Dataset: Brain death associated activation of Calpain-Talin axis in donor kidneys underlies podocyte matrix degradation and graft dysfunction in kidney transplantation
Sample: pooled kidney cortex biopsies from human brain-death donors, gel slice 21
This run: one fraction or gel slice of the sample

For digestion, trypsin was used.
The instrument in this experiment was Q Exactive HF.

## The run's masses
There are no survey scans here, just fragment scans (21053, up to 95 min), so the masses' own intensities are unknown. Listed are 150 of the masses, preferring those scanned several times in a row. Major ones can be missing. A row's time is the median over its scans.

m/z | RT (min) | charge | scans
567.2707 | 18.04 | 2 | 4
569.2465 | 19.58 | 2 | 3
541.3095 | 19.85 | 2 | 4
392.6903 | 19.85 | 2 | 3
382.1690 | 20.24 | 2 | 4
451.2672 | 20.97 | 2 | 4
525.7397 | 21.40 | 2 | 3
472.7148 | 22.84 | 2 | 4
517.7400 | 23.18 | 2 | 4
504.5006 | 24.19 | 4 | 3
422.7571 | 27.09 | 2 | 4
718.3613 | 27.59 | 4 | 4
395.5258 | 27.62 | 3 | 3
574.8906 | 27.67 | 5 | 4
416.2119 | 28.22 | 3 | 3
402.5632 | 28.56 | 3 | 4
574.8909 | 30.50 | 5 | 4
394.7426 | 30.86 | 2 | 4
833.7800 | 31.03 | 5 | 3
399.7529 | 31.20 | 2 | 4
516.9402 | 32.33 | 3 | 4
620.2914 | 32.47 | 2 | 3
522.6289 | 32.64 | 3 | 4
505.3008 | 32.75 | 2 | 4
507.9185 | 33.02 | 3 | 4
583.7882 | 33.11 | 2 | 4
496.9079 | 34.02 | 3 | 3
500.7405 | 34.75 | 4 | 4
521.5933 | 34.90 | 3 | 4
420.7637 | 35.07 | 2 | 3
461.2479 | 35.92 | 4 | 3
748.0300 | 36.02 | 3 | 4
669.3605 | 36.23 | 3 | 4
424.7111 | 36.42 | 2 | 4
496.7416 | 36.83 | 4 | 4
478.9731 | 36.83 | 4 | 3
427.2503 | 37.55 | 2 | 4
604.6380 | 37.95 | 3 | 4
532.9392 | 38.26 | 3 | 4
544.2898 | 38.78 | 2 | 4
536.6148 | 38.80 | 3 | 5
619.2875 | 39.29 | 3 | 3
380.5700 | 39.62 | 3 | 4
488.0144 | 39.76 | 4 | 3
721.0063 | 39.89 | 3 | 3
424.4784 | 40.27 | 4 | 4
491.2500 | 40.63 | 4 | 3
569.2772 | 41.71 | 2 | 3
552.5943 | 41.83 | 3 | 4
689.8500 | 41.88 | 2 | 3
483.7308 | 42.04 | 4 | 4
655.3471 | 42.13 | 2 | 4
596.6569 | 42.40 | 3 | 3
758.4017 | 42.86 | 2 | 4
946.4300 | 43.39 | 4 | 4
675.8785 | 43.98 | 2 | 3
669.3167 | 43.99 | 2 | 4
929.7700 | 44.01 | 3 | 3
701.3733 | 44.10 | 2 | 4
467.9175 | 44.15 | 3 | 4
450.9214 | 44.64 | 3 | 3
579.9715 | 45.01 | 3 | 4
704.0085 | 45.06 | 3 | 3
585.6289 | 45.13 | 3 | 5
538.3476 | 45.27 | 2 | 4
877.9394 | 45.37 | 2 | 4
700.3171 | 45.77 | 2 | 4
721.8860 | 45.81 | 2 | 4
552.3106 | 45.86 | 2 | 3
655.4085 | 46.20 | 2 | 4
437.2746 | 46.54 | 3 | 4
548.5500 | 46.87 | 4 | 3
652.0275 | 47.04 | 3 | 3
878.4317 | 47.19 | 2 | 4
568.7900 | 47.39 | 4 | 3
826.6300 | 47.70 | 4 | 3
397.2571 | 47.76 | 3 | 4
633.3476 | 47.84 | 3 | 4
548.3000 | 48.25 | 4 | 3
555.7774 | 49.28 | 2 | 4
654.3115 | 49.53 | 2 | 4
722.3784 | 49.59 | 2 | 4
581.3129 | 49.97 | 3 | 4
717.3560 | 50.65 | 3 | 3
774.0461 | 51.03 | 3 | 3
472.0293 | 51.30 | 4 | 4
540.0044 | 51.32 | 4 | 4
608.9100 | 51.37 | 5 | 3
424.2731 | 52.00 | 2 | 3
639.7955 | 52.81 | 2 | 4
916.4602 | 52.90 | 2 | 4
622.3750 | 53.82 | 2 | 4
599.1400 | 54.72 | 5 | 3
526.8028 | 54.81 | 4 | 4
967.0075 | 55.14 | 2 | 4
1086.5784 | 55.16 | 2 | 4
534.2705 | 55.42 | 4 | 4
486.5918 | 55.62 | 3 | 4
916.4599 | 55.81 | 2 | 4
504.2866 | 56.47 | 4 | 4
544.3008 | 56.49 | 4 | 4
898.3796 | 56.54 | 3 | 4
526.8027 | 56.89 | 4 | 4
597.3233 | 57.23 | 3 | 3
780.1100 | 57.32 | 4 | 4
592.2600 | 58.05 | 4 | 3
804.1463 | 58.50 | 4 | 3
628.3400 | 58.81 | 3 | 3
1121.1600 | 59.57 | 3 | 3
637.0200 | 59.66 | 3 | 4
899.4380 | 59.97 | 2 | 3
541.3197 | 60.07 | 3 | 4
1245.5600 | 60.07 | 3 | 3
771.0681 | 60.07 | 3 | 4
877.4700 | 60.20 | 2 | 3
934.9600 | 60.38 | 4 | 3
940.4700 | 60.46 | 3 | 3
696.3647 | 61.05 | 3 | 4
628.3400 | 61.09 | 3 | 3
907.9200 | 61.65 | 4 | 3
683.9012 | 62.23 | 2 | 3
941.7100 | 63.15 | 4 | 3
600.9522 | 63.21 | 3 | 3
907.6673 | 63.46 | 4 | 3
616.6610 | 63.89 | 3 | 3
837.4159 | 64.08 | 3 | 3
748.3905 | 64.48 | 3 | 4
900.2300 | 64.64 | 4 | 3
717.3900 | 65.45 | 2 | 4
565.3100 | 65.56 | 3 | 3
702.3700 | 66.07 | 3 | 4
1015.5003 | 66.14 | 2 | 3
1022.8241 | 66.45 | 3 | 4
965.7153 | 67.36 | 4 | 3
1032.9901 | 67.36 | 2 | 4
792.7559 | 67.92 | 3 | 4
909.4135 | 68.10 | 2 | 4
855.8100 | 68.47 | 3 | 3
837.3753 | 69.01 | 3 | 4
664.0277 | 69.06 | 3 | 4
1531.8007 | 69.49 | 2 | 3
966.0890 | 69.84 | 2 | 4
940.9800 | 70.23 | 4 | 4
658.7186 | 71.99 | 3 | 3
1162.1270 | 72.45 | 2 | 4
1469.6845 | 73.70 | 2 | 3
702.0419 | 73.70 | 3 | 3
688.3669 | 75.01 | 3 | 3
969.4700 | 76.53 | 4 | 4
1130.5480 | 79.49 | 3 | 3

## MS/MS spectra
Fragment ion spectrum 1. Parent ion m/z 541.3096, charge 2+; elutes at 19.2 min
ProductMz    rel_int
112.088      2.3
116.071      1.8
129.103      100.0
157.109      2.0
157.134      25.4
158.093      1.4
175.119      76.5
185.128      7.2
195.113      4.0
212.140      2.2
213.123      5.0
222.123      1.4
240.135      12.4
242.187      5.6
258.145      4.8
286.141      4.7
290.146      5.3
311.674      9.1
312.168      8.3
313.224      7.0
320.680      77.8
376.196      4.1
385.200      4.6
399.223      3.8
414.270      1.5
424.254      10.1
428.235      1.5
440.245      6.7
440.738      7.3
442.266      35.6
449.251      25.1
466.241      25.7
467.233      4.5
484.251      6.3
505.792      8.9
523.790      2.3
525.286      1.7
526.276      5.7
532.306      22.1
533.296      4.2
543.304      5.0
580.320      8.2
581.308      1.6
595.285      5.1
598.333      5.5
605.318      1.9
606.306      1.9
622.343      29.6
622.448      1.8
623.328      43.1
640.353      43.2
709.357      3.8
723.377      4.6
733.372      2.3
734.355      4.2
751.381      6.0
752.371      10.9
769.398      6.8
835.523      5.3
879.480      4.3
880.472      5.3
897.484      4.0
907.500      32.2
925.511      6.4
What it could be:
1) ALKEPPRDR - 99%
Protein: Large ribosomal subunit protein uL11 (RPL12, P30050)
Annotated peaks: 175.119 (y1 +R) | 290.146 (y2 +D) | 543.304 (y4 +PR) | 640.353 (y5 +P) | 320.680 (y5++) | 769.398 (y6 +E) | 385.200 (y6++) | 897.484 (y7 +K) | 449.251 (y7++) | 505.792 (y8++ +L) | 185.128 (b2 +AL) | 313.224 (b3 +K) | 442.266 (b4 +E) | 907.500 (b8) | 157.109 (y1-H2O) | 158.093 (y1-NH3) | 428.235 (y3-H2O) | 525.286 (y4-H2O) | 526.276 (y4-NH3) | 622.343 (y5-H2O) | 623.328 (y5-NH3) | 311.674 (y5-H2O++) | 312.168 (y5-NH3++) | 751.381 (y6-H2O) | 752.371 (y6-NH3) | 376.196 (y6-H2O++) | 879.480 (y7-H2O) | 880.472 (y7-NH3) | 440.245 (y7-H2O++) | 440.738 (y7-NH3++) | 424.254 (b4-H2O) | 213.123 (b4-NH3++) | 157.134 (a2) | 414.270 (a4) | 532.306 (precursor-H2O++) | 195.113 (internal PP) | 240.135 (internal KE-H2O) | 242.187 (internal LK) | 258.145 (internal KE) | 466.241 (internal PPRD) | 112.088 (R-NH3 immonium)

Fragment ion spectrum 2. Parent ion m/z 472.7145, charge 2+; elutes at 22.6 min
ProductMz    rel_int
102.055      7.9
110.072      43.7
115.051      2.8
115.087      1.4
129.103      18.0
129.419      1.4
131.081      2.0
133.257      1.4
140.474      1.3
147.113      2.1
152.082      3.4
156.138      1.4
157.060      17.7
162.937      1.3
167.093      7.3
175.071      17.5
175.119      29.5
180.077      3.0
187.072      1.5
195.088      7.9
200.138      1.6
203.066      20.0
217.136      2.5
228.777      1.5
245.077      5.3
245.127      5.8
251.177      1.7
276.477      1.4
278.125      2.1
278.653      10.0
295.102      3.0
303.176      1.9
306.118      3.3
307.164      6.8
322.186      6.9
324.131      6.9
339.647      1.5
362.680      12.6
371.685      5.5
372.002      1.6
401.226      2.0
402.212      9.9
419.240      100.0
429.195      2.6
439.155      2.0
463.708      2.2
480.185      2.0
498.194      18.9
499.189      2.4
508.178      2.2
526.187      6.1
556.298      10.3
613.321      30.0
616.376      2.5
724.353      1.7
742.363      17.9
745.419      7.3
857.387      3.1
What it could be:
1) SDEGHPFR - 99%
Protein: Reticulon-4 (RTN4, Q9NQC3)
Annotated peaks: 175.119 (y1 +R) | 322.186 (y2 +F) | 419.240 (y3 +P) | 556.298 (y4 +H) | 278.653 (y4++) | 613.321 (y5 +G) | 307.164 (y5++) | 742.363 (y6 +E) | 371.685 (y6++) | 857.387 (y7 +D) | 429.195 (y7++) | 203.066 (b2 +SD) | 526.187 (b5 +EGH) | 401.226 (y3-H2O) | 402.212 (y3-NH3) | 724.353 (y6-H2O) | 362.680 (y6-H2O++) | 508.178 (b5-H2O) | 175.071 (a2) | 498.194 (a5) | 463.708 (precursor-H2O++) | 167.093 (internal GH-CO) | 187.072 (internal EG) | 195.088 (internal GH) | 245.077 (internal DE) | 245.127 (internal PF) | 306.118 (internal EGH-H2O) | 324.131 (internal EGH) | 439.155 (internal DEGH) | 102.055 (E immonium) | 110.072 (H immonium)

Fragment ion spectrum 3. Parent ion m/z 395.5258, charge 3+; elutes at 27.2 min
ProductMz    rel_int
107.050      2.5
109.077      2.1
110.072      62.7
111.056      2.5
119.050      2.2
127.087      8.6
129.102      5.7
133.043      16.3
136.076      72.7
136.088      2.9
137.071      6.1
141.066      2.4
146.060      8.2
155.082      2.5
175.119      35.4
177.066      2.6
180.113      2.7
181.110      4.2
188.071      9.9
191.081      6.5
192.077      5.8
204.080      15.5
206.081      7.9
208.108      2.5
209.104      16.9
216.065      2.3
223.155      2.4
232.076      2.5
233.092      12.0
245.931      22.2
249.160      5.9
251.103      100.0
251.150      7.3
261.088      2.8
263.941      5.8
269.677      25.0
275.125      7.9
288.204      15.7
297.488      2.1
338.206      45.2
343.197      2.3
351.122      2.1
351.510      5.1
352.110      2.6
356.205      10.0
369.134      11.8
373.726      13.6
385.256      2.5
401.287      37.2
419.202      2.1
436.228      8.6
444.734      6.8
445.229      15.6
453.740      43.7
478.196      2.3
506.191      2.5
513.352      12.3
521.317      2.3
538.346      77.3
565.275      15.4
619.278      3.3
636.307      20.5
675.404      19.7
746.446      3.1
What it could be:
1) DYC(+57.02)AHHLIR - 99%
Protein: NADH dehydrogenase [ubiquinone] 1 beta subcomplex subunit 7 (NDUFB7, P17568)
Annotated peaks: 175.119 (y1 +R) | 288.204 (y2 +I) | 401.287 (y3 +L) | 538.346 (y4 +H) | 269.677 (y4++) | 675.404 (y5 +H) | 338.206 (y5++) | 746.446 (y6 +A) | 373.726 (y6++) | 453.740 (y7++ +C(+57.02)) | 521.317 (y4-NH3) | 445.229 (y7-NH3++) | 261.088 (b2-H2O) | 251.103 (a2) | 181.110 (internal AH-CO) | 204.080 (internal C(+57.02)A-CO) | 209.104 (internal AH) | 223.155 (internal HL-CO) | 232.076 (internal C(+57.02)A) | 251.150 (internal HL) | 275.125 (internal HH) | 369.134 (internal C(+57.02)AH) | 506.191 (internal C(+57.02)AHH) | 110.072 (H immonium) | 133.043 (C(cam) immonium) | 136.076 (Y immonium)

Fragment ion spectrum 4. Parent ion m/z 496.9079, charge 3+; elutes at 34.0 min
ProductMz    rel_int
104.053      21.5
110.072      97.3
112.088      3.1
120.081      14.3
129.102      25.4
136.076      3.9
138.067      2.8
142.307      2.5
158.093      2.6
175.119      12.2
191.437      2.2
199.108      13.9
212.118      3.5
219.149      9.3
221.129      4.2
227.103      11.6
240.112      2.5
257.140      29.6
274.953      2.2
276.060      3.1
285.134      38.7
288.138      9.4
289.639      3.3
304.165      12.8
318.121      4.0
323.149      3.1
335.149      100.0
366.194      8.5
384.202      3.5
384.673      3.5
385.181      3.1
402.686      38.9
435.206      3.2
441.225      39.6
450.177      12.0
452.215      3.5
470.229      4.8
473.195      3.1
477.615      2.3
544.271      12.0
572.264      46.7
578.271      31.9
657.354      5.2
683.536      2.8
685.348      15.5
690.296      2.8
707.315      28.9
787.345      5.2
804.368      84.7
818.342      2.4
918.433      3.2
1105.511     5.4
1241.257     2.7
What it could be:
1) HFVGMLPEKDC(+57.02)R - 99%
Protein: Destrin (DSTN, P60981)
Annotated peaks: 175.119 (y1 +R) | 335.149 (y2 +C(+57.02)) | 450.177 (y3 +D) | 578.271 (y4 +K) | 289.639 (y4++) | 707.315 (y5 +E) | 804.368 (y6 +P) | 402.686 (y6++) | 1105.511 (y9 +GML) | 285.134 (b2 +HF) | 384.202 (b3 +V) | 441.225 (b4 +G) | 572.264 (b5 +M) | 685.348 (b6 +L) | 158.093 (y1-NH3) | 318.121 (y2-NH3) | 787.345 (y6-NH3) | 366.194 (b3-H2O) | 257.140 (a2) | 544.271 (a5) | 657.354 (a6) | 199.108 (internal PE-CO) | 227.103 (internal PE) | 288.138 (internal VGM) | 304.165 (internal FVG) | 435.206 (internal FVGM) | 104.053 (M immonium) | 110.072 (H immonium) | 112.088 (R-NH3 immonium) | 120.081 (F immonium)

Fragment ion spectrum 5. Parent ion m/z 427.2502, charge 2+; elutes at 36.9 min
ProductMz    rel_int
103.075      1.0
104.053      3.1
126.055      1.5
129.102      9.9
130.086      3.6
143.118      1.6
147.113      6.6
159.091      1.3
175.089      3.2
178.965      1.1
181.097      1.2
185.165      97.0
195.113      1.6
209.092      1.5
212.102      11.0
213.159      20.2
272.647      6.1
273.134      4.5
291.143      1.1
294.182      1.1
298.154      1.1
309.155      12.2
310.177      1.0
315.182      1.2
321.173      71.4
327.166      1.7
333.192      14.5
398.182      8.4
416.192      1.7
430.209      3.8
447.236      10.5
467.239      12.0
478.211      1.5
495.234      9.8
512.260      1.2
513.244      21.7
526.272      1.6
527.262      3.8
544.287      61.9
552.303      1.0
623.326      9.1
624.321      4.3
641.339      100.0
What it could be:
1) VLPPNWK - 99%
Protein: Small ribosomal subunit protein uS15 (RPS13, P62277) (or a close relative)
Annotated peaks: 147.113 (y1 +K) | 333.192 (y2 +W) | 447.236 (y3 +N) | 544.287 (y4 +P) | 272.647 (y4++) | 641.339 (y5 +P) | 321.173 (y5++) | 213.159 (b2 +VL) | 129.102 (y1-H2O) | 130.086 (y1-NH3) | 315.182 (y2-H2O) | 430.209 (y3-NH3) | 527.262 (y4-NH3) | 185.165 (a2) | 195.113 (internal PP) | 212.102 (internal PN) | 309.155 (internal PPN) | 398.182 (internal PNW) | 495.234 (internal PPNW) | 159.091 (W immonium)

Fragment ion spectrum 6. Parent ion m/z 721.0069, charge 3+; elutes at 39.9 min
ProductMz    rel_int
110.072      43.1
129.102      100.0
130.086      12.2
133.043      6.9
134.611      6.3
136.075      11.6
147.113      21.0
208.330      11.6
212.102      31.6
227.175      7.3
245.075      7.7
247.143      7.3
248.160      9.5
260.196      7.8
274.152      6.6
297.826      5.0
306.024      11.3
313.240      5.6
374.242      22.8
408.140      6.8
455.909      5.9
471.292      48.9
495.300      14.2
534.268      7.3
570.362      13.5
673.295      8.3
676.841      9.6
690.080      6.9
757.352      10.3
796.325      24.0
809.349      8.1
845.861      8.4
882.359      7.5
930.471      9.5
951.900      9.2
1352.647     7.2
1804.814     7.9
What it could be:
1) KYEDIC(+57.02)PSTHNMDVPNIK - 99%
Protein: Eukaryotic translation initiation factor 5A-1 (EIF5A, P63241) (or a close relative)
Annotated peaks: 147.113 (y1 +K) | 260.196 (y2 +I) | 374.242 (y3 +N) | 471.292 (y4 +P) | 570.362 (y5 +V) | 930.471 (y8 +NMD) | 534.268 (y9++ +H) | 1352.647 (y12 +PST) | 676.841 (y12++) | 809.349 (b6) | 673.295 (b11++) | 796.325 (b13++ +MD) | 845.861 (b14++ +V) | 129.102 (y1-H2O) | 130.086 (y1-NH3) | 274.152 (b2-H2O) | 212.102 (internal PN) | 245.075 (internal ED) | 408.140 (internal YED) | 110.072 (H immonium) | 133.043 (C(cam) immonium) | 136.075 (Y immonium)

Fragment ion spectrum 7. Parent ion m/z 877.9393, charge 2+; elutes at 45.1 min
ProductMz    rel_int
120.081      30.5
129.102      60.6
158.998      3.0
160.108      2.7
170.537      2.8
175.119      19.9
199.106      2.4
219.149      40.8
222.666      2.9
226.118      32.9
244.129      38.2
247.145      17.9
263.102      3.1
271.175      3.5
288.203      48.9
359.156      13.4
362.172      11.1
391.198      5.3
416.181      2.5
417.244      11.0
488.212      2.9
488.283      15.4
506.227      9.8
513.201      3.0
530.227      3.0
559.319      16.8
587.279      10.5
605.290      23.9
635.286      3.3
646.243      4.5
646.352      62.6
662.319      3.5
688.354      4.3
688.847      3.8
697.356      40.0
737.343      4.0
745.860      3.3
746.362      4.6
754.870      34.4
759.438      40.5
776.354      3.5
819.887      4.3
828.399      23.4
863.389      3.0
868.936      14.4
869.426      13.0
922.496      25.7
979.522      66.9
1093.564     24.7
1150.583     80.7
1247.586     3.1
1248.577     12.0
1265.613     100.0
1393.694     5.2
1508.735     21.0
What it could be:
1) VFDKDGNGYISAAELR - 99%
Protein: Calmodulin-1 (CALM1, P0DP23)
Annotated peaks: 175.119 (y1 +R) | 288.203 (y2 +L) | 417.244 (y3 +E) | 488.283 (y4 +A) | 559.319 (y5 +A) | 646.352 (y6 +S) | 759.438 (y7 +I) | 922.496 (y8 +Y) | 979.522 (y9 +G) | 1093.564 (y10 +N) | 1150.583 (y11 +G) | 1265.613 (y12 +D) | 1393.694 (y13 +K) | 697.356 (y13++) | 1508.735 (y14 +D) | 754.870 (y14++) | 828.399 (y15++ +F) | 247.145 (b2 +VF) | 362.172 (b3 +D) | 605.290 (b5 +KD) | 662.319 (b6 +G) | 776.354 (b7 +N) | 271.175 (y2-NH3) | 1248.577 (y12-NH3) | 688.354 (y13-H2O++) | 688.847 (y13-NH3++) | 745.860 (y14-H2O++) | 746.362 (y14-NH3++) | 819.887 (y15-NH3++) | 587.279 (b5-H2O) | 219.149 (a2) | 868.936 (precursor-H2O++) | 869.426 (precursor-NH3++) | 244.129 (internal DK) | 263.102 (internal FD) | 359.156 (internal DKD) | 391.198 (internal FDK) | 416.181 (internal DKDG) | 506.227 (internal FDKD) | 120.081 (F immonium)

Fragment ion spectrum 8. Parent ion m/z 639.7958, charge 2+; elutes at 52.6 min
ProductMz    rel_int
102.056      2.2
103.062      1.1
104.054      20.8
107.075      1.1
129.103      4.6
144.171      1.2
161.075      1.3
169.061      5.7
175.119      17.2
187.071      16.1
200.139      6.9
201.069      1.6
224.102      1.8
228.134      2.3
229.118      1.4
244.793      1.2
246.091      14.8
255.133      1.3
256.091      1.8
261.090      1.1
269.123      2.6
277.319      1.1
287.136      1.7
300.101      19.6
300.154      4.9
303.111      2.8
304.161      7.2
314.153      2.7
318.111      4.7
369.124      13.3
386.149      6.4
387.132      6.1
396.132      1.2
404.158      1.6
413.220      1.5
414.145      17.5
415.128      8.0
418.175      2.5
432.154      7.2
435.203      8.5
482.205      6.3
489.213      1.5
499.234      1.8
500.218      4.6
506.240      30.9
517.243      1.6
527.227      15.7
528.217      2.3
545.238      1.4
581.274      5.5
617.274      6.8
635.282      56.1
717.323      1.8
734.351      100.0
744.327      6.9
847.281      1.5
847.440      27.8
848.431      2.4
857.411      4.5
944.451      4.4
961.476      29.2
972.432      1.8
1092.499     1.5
What it could be:
1) EGMNIVEAMER - 99%
Protein: Peptidyl-prolyl cis-trans isomerase A (PPIA, P62937)
Annotated peaks: 175.119 (y1 +R) | 304.161 (y2 +E) | 435.203 (y3 +M) | 506.240 (y4 +A) | 635.282 (y5 +E) | 734.351 (y6 +V) | 847.440 (y7 +I) | 961.476 (y8 +N) | 187.071 (b2 +EG) | 318.111 (b3 +M) | 432.154 (b4 +N) | 545.238 (b5 +I) | 287.136 (y2-NH3) | 418.175 (y3-NH3) | 489.213 (y4-NH3) | 617.274 (y5-H2O) | 717.323 (y6-NH3) | 944.451 (y8-NH3) | 169.061 (b2-H2O) | 300.101 (b3-H2O) | 414.145 (b4-H2O) | 415.128 (b4-NH3) | 527.227 (b5-H2O) | 528.217 (b5-NH3) | 102.056 (a1) | 404.158 (a4) | 517.243 (a5) | 200.139 (internal NI-CO) | 228.134 (internal NI) | 229.118 (internal VE) | 246.091 (internal MN) | 261.090 (internal ME) | 300.154 (internal VEA) | 303.111 (internal GMN) | 104.054 (M immonium)

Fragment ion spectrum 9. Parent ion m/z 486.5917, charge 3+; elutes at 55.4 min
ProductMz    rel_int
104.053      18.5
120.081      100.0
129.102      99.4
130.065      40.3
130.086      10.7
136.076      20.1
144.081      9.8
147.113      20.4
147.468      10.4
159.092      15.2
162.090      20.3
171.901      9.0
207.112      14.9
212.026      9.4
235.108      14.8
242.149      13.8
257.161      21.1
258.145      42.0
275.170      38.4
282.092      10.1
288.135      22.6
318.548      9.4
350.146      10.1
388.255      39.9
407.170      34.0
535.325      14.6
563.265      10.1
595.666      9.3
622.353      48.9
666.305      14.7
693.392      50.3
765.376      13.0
What it could be:
1) MKYWGVASFLQK - 99%
Protein: Retinol-binding protein 4 (RBP4, P02753)
Annotated peaks: 147.113 (y1 +K) | 275.170 (y2 +Q) | 388.255 (y3 +L) | 535.325 (y4 +F) | 622.353 (y5 +S) | 693.392 (y6 +A) | 666.305 (b5) | 765.376 (b6 +V) | 129.102 (y1-H2O) | 130.086 (y1-NH3) | 257.161 (y2-H2O) | 258.145 (y2-NH3) | 207.112 (internal SF-CO) | 235.108 (internal SF) | 242.149 (internal LQ) | 407.170 (internal YWG) | 104.053 (M immonium) | 120.081 (F immonium) | 136.076 (Y immonium) | 159.092 (W immonium)

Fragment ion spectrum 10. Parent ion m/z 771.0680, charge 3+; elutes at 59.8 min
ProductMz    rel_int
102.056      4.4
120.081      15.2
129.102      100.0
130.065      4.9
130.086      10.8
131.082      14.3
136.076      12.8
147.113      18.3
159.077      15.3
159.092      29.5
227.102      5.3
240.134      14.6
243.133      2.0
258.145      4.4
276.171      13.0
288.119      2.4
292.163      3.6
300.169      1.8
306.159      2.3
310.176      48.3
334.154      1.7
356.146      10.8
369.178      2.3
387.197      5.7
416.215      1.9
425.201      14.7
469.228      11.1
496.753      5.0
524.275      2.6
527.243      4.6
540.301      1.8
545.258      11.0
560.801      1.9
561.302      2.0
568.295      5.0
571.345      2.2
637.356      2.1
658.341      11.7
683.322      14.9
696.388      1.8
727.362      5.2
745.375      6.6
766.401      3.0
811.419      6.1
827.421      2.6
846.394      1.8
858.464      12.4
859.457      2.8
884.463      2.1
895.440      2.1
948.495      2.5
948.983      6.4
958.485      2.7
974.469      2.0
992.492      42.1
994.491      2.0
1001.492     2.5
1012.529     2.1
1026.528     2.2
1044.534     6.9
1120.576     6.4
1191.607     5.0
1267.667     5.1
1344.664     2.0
What it could be:
1) SAEKEISLWFKPEELVDYK - 99%
Protein: Nucleoside diphosphate kinase B (NME2, P22392)
Annotated peaks: 147.113 (y1 +K) | 310.176 (y2 +Y) | 425.201 (y3 +D) | 524.275 (y4 +V) | 637.356 (y5 +L) | 766.401 (y6 +E) | 895.440 (y7 +E) | 992.492 (y8 +P) | 496.753 (y8++) | 1120.576 (y9 +K) | 560.801 (y9++) | 1267.667 (y10 +F) | 727.362 (y11++ +W) | 827.421 (y13++ +SL) | 948.495 (y15++ +EI) | 1012.529 (y16++ +K) | 159.077 (b2 +SA) | 288.119 (b3 +E) | 416.215 (b4 +K) | 545.258 (b5 +E) | 658.341 (b6 +I) | 745.375 (b7 +S) | 858.464 (b8 +L) | 1044.534 (b9 +W) | 1191.607 (b10 +F) | 129.102 (y1-H2O) | 130.086 (y1-NH3) | 292.163 (y2-H2O) | 974.469 (y8-H2O) | 527.243 (b5-H2O) | 1026.528 (b9-H2O) | 131.082 (a2) | 227.102 (internal PE) | 240.134 (internal EK-H2O) | 243.133 (internal EI) | 258.145 (internal EK) | 276.171 (internal FK) | 300.169 (internal LW) | 306.159 (internal WF-CO) | 334.154 (internal WF) | 356.146 (internal PEE) | 469.228 (internal PEEL) | 568.295 (internal PEELV) | 683.322 (internal PEELVD) | 102.056 (E immonium) | 120.081 (F immonium) | 136.076 (Y immonium) | 159.092 (W immonium) | 561.302 (y9++ M+1)

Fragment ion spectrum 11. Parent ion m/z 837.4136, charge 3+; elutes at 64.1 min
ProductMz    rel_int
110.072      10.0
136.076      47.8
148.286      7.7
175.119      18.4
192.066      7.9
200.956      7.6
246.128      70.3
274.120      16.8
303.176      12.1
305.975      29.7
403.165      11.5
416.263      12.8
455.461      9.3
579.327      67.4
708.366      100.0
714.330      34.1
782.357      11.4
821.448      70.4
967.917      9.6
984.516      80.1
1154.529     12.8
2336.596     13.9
What it could be:
1) C(+57.02)LELEHLTGSTADVYLEYIQR - 99%
Protein: Small ribosomal subunit protein uS10m (MRPS10, P82664)
Annotated peaks: 175.119 (y1 +R) | 303.176 (y2 +Q) | 416.263 (y3 +I) | 579.327 (y4 +Y) | 708.366 (y5 +E) | 821.448 (y6 +L) | 984.516 (y7 +Y) | 274.120 (b2 +C(+57.02)L) | 403.165 (b3 +E) | 782.357 (b6 +LEH) | 714.330 (b13++) | 246.128 (a2) | 110.072 (H immonium) | 136.076 (Y immonium)

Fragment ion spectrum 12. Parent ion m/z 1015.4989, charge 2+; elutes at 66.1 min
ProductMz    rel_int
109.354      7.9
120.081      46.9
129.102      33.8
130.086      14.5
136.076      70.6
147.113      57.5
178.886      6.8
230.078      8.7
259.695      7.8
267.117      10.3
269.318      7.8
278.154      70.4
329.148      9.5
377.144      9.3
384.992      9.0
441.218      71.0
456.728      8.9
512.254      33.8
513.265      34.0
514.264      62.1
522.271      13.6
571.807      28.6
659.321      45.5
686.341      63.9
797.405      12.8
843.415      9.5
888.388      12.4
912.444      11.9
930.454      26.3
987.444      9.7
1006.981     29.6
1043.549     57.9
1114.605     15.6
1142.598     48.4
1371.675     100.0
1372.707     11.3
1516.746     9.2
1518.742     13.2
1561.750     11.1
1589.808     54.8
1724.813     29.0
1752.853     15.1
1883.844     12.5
What it could be:
1) RLEDLSESIVNDFAYMK - 99%
Protein: Transmembrane emp24 domain-containing protein 10 (TMED10, P49755)
Annotated peaks: 147.113 (y1 +K) | 278.154 (y2 +M) | 441.218 (y3 +Y) | 512.254 (y4 +A) | 659.321 (y5 +F) | 888.388 (y7 +ND) | 1516.746 (y13) | 514.264 (b4) | 843.415 (b7 +LSE) | 930.454 (b8 +S) | 1043.549 (b9 +I) | 522.271 (b9++) | 1142.598 (b10 +V) | 571.807 (b10++) | 1371.675 (b12 +ND) | 686.341 (b12++) | 1518.742 (b13 +F) | 1752.853 (b15 +AY) | 129.102 (y1-H2O) | 130.086 (y1-NH3) | 912.444 (b8-H2O) | 456.728 (b8-H2O++) | 513.265 (b9-H2O++) | 1114.605 (a10) | 1006.981 (precursor-NH3++) | 230.078 (internal ND) | 329.148 (internal VND) | 377.144 (internal NDF) | 120.081 (F immonium) | 136.076 (Y immonium)

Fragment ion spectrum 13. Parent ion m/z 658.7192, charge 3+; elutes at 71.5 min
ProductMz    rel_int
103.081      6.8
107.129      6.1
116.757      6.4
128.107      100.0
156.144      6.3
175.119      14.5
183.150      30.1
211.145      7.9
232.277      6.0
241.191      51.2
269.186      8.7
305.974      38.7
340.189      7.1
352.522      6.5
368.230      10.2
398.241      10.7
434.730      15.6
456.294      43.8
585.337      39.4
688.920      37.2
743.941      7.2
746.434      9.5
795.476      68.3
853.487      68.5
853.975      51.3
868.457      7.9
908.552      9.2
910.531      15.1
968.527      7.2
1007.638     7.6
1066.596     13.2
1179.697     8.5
What it could be:
1) (+42.01)-LLDVDNRVVLPIEAPIR - 85%
Protein: Cytochrome c oxidase subunit 2 (MT-CO2, P00403)
Annotated peaks: 175.119 (y1 +R) | 456.294 (y4 +API) | 585.337 (y5 +E) | 795.476 (y7 +PI) | 398.241 (y7++) | 908.552 (y8 +L) | 1007.638 (y9 +V) | 688.920 (y12++ +NRV) | 746.434 (y13++ +D) | 853.487 (y15++ +DV) | 269.186 (b2 +(+42.01)-LL) | 868.457 (b7) | 434.730 (b7++) | 1066.596 (b9 +VV) | 368.230 (y3-NH3) | 128.107 (a1) | 241.191 (a2) | 183.150 (internal LP-CO) | 211.145 (internal LP) | 340.189 (internal PIE)

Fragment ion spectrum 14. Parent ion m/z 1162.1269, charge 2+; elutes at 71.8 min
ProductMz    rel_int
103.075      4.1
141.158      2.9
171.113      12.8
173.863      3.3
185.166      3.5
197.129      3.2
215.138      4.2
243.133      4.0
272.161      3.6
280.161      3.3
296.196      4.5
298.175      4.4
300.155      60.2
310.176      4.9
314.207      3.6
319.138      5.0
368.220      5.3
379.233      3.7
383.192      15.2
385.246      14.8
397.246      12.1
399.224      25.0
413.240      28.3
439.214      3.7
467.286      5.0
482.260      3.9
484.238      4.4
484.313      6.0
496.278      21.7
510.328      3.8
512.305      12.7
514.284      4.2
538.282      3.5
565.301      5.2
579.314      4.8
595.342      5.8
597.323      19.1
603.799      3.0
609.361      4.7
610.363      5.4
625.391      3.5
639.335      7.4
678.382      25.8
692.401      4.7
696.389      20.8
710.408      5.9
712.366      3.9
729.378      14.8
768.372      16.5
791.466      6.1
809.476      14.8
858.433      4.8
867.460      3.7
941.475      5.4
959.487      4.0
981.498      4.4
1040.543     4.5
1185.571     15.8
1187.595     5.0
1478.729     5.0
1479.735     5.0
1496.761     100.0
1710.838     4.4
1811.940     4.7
What it could be:
1) LGEIVTTIPTIGFNVETVEYK - 99%
Protein: ADP-ribosylation factor 1 (ARF1, P84077) (or a close relative)
Annotated peaks: 310.176 (y2 +YK) | 439.214 (y3 +E) | 538.282 (y4 +V) | 639.335 (y5 +T) | 768.372 (y6 +E) | 867.460 (y7 +V) | 981.498 (y8 +N) | 1185.571 (y10 +GF) | 1496.761 (y13 +PTI) | 1811.940 (y16 +TTI) | 171.113 (b2 +LG) | 300.155 (b3 +E) | 413.240 (b4 +I) | 512.305 (b5 +V) | 1478.729 (y13-H2O) | 1479.735 (y13-NH3) | 595.342 (b6-H2O) | 696.389 (b7-H2O) | 809.476 (b8-H2O) | 272.161 (a3) | 385.246 (a4) | 484.313 (a5) | 197.129 (internal TI-H2O) | 215.138 (internal TI) | 243.133 (internal EI) | 296.196 (internal IVT-H2O) | 314.207 (internal IVT) | 319.138 (internal GFN) | 399.224 (internal GEIV)

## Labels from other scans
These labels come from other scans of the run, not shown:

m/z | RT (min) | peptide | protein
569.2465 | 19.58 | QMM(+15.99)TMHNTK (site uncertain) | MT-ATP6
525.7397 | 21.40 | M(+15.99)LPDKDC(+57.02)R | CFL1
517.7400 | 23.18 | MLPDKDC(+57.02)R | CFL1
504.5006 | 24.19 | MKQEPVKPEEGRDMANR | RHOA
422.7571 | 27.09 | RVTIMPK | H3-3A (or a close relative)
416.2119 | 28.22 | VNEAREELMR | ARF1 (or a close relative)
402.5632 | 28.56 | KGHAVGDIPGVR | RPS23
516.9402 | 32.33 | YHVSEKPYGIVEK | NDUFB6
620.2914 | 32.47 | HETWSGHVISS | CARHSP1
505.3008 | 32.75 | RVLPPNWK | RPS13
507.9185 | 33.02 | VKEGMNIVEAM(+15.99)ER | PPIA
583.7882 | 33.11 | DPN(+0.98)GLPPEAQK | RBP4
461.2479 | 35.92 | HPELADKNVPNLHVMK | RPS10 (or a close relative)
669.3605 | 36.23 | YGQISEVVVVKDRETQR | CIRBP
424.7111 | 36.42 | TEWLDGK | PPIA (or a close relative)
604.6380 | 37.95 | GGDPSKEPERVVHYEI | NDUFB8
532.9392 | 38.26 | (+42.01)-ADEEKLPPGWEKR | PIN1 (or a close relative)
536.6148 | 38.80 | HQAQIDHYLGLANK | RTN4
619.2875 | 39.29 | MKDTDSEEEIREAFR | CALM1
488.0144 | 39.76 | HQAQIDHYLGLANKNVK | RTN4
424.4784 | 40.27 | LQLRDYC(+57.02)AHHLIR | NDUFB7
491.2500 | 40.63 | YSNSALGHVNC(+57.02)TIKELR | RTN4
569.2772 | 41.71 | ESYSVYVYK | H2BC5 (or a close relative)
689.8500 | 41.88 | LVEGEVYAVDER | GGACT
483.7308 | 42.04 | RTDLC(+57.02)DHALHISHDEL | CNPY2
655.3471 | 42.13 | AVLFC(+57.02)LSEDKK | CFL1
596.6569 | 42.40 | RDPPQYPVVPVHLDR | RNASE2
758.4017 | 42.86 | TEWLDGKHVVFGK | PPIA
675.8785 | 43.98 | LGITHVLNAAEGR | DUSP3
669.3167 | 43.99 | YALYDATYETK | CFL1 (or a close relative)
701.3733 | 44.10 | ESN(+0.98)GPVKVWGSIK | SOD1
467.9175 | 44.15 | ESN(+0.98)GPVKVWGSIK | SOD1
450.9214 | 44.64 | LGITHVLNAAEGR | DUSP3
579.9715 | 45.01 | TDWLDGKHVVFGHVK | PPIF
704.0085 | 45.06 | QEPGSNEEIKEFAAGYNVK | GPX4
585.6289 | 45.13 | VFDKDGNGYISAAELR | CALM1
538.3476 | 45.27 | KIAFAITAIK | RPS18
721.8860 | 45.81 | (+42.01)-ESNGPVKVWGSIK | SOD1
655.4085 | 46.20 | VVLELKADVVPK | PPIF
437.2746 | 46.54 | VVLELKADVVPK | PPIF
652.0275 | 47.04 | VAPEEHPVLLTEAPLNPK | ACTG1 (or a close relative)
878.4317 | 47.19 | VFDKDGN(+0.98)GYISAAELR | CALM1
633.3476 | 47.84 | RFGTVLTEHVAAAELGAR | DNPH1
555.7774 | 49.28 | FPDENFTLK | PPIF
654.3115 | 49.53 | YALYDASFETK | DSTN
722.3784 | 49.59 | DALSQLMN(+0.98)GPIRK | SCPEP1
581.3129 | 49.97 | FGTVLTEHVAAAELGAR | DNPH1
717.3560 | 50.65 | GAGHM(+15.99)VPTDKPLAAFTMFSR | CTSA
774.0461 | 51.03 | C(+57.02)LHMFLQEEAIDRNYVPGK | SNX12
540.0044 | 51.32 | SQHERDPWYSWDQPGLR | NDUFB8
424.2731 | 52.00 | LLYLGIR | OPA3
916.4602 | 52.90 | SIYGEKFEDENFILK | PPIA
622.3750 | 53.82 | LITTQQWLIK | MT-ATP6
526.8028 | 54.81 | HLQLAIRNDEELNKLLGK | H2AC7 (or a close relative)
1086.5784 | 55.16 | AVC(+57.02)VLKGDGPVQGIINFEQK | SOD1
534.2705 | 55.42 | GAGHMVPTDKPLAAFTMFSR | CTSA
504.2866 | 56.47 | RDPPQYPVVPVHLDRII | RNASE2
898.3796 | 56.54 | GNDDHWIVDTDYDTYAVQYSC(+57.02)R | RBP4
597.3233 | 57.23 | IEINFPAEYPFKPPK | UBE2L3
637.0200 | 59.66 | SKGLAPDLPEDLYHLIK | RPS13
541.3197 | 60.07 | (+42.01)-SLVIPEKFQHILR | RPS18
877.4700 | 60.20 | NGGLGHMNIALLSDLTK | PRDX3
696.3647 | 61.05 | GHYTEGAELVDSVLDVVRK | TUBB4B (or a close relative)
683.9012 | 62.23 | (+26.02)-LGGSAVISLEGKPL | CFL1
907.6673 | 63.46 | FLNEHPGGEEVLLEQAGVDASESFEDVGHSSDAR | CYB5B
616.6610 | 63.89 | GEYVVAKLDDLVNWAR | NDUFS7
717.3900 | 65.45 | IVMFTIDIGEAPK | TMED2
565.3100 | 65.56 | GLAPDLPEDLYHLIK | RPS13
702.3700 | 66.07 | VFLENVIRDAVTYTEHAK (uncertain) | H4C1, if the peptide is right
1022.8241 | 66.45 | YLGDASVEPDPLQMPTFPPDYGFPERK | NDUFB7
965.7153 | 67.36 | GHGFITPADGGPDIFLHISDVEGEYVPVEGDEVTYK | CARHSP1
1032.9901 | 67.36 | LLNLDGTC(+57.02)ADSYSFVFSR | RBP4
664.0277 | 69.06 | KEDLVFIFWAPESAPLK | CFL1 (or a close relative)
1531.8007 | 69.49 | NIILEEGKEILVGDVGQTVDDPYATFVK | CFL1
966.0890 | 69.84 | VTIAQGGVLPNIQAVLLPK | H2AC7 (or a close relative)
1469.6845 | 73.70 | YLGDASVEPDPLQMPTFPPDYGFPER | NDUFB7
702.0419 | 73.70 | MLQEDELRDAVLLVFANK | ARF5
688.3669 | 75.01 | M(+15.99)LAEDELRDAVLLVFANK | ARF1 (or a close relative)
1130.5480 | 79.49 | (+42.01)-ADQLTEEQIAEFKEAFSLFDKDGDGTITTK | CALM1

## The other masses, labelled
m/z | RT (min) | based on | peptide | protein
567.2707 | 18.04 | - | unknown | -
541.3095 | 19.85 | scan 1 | ALKEPPRDR | RPL12
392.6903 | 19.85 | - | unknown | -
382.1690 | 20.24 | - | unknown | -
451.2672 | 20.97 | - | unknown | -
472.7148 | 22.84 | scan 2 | SDEGHPFR | RTN4
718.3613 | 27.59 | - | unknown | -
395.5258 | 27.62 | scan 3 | DYC(+57.02)AHHLIR | NDUFB7
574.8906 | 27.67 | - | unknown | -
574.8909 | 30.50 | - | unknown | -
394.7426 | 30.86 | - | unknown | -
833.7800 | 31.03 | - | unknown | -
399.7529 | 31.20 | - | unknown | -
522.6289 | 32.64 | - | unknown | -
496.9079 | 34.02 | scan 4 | HFVGMLPEKDC(+57.02)R | DSTN
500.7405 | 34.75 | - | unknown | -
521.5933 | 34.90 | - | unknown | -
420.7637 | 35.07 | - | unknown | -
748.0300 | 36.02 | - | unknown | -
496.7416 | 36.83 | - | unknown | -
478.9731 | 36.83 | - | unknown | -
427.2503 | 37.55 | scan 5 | VLPPNWK | RPS13 (or a close relative)
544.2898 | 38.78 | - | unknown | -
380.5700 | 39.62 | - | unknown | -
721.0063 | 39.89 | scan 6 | KYEDIC(+57.02)PSTHNMDVPNIK | EIF5A (or a close relative)
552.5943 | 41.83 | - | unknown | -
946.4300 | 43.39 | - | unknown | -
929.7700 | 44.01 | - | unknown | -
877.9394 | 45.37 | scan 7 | VFDKDGNGYISAAELR | CALM1
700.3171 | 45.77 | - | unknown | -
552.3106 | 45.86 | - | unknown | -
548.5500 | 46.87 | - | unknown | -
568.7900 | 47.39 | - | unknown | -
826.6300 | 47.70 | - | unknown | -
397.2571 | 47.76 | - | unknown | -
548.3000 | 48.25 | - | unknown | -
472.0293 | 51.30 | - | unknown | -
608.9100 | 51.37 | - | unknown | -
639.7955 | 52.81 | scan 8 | EGMNIVEAMER | PPIA
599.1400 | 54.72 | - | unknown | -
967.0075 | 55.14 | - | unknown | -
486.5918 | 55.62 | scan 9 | MKYWGVASFLQK | RBP4
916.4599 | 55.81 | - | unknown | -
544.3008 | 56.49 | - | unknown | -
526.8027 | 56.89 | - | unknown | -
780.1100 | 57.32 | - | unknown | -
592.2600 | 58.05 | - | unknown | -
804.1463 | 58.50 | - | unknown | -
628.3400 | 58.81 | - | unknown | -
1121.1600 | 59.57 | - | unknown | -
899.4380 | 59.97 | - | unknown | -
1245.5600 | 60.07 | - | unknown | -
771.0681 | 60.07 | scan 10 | SAEKEISLWFKPEELVDYK | NME2
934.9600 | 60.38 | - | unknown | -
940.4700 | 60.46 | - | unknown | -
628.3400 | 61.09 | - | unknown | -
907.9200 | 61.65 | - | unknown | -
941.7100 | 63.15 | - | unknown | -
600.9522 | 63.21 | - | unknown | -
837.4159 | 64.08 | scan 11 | C(+57.02)LELEHLTGSTADVYLEYIQR | MRPS10
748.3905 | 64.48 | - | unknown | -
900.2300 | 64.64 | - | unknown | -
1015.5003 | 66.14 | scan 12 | RLEDLSESIVNDFAYMK | TMED10
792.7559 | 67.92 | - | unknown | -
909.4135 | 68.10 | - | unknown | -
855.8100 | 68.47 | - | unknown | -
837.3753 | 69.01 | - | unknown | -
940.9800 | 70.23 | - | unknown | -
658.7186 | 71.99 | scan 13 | (+42.01)-LLDVDNRVVLPIEAPIR | MT-CO2
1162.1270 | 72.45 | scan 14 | LGEIVTTIPTIGFNVETVEYK | ARF1 (or a close relative)
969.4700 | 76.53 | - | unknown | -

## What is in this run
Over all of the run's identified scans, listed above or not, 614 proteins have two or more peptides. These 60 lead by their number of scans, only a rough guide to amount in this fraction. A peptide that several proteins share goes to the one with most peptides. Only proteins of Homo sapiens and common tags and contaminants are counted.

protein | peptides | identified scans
Peptidyl-prolyl cis-trans isomerase A (PPIA, P62937) | 17 | 156
Cofilin-1 (CFL1, P23528) | 28 | 155
Superoxide dismutase [Cu-Zn] (SOD1, P00441) | 18 | 134
ADP-ribosylation factor 1 (ARF1, P84077) | 17 | 100
Reticulon-4 (RTN4, Q9NQC3) | 10 | 61
Retinol-binding protein 4 (RBP4, P02753) | 17 | 53
Calmodulin-1 (CALM1, P0DP23) | 13 | 46
5-hydroxymethyl-dUMP N-hydrolase (DNPH1, O43598) | 13 | 46
Destrin (DSTN, P60981) | 19 | 44
Small ribosomal subunit protein uS13 (RPS18, P62269) | 24 | 43
Keratin, type II cytoskeletal 1 (KRT1, P04264), a common contaminant | 29 | 40
Rho-related GTP-binding protein RhoC (RHOC, P08134) | 17 | 38
Histone H3.3 (H3-3A, P84243) | 14 | 38
Histone H2B type 1-D (H2BC5, P58876) (or a close relative) | 12 | 38
Nucleoside diphosphate kinase B (NME2, P22392) | 13 | 37
NPC intracellular cholesterol transporter 2 (NPC2, P61916) | 14 | 36
Small ribosomal subunit protein eS10 (RPS10, P46783) | 17 | 35
Small ribosomal subunit protein uS15 (RPS13, P62277) | 14 | 35
Tubulin beta-4B chain (TUBB4B, P68371) | 16 | 33
Peptidyl-prolyl cis-trans isomerase F, mitochondrial (PPIF, P30405) | 13 | 33
Phospholipid hydroperoxide glutathione peroxidase GPX4 (GPX4, P36969) | 12 | 33
Eukaryotic translation initiation factor 5A-1 (EIF5A, P63241) | 16 | 32
NADH dehydrogenase [ubiquinone] 1 beta subcomplex subunit 7 (NDUFB7, P17568) | 14 | 32
NADH dehydrogenase [ubiquinone] iron-sulfur protein 7, mitochondrial (NDUFS7, O75251) | 14 | 31
Albumin (ALB, P02769, Bos taurus), a common contaminant | 18 | 30
NADH dehydrogenase [ubiquinone] 1 beta subcomplex subunit 6 (NDUFB6, O95139) | 15 | 30
Thioredoxin-dependent peroxide reductase, mitochondrial (PRDX3, P30048) | 14 | 29
Cold-inducible RNA-binding protein (CIRBP, Q14011) | 10 | 29
Transforming protein RhoA (RHOA, P61586) | 10 | 29
Nucleoside diphosphate kinase 3 (NME3, Q13232) | 17 | 28
Myosin regulatory light chain 12A (MYL12A, P19105) (or a close relative) | 5 | 28
Receptor expression-enhancing protein 5 (REEP5, Q00765) | 16 | 27
Histone H1.4 (H1-4, P10412) | 16 | 27
Transmembrane emp24 domain-containing protein 10 (TMED10, P49755) | 16 | 27
Small ribosomal subunit protein eS17 (RPS17, P08708) | 11 | 27
Keratin, type I cytoskeletal 10 (KRT10, P13645), a common contaminant | 23 | 26
Sorting nexin-3 (SNX3, O60493) | 18 | 26
Actin-related protein 2/3 complex subunit 4 (ARPC4, P59998) | 14 | 26
Large ribosomal subunit protein uL11 (RPL12, P30050) | 11 | 26
Small ribosomal subunit protein eS24 (RPS24, P62847) | 9 | 26
ATP synthase F(1) complex subunit alpha, mitochondrial (ATP5F1A, P25705) | 20 | 24
Large ribosomal subunit protein eL27 (RPL27, P61353) | 12 | 24
Lysosomal protective protein (CTSA, P10619) | 8 | 24
Keratin, type I cytoskeletal 9 (KRT9, P35527), a common contaminant | 18 | 23
Actin, cytoplasmic 2 (ACTG1, P63261) | 16 | 23
ADP-ribosylation factor 6 (ARF6, P62330) | 12 | 22
Small ribosomal subunit protein uS19 (RPS15, P62841) | 10 | 22
Ubiquitin-conjugating enzyme E2 L3 (UBE2L3, P68036) | 13 | 21
Myosin regulatory light polypeptide 9 (MYL9, P24844) | 13 | 21
NADH dehydrogenase [ubiquinone] iron-sulfur protein 4, mitochondrial (NDUFS4, O43181) | 13 | 21
Histone H2A type 1-D (H2AC7, P20671) (or a close relative) | 9 | 21
NADH dehydrogenase [ubiquinone] 1 beta subcomplex subunit 8, mitochondrial (NDUFB8, O95169) | 8 | 21
Albumin (ALB, P02768) | 18 | 20
S-phase kinase-associated protein 1 (SKP1, P63208) | 16 | 20
Ras-related protein Rab-7a (RAB7A, P51149) | 15 | 20
Protein canopy homolog 2 (CNPY2, Q9Y2B0) | 13 | 20
Cytochrome c oxidase subunit 2 (MT-CO2, P00403) | 7 | 20
Non-secretory ribonuclease (RNASE2, P10153) | 7 | 20
Sorting nexin-12 (SNX12, Q9UMY4) | 15 | 19
MICOS complex subunit MIC26 (APOO, Q9BUR5) | 13 | 19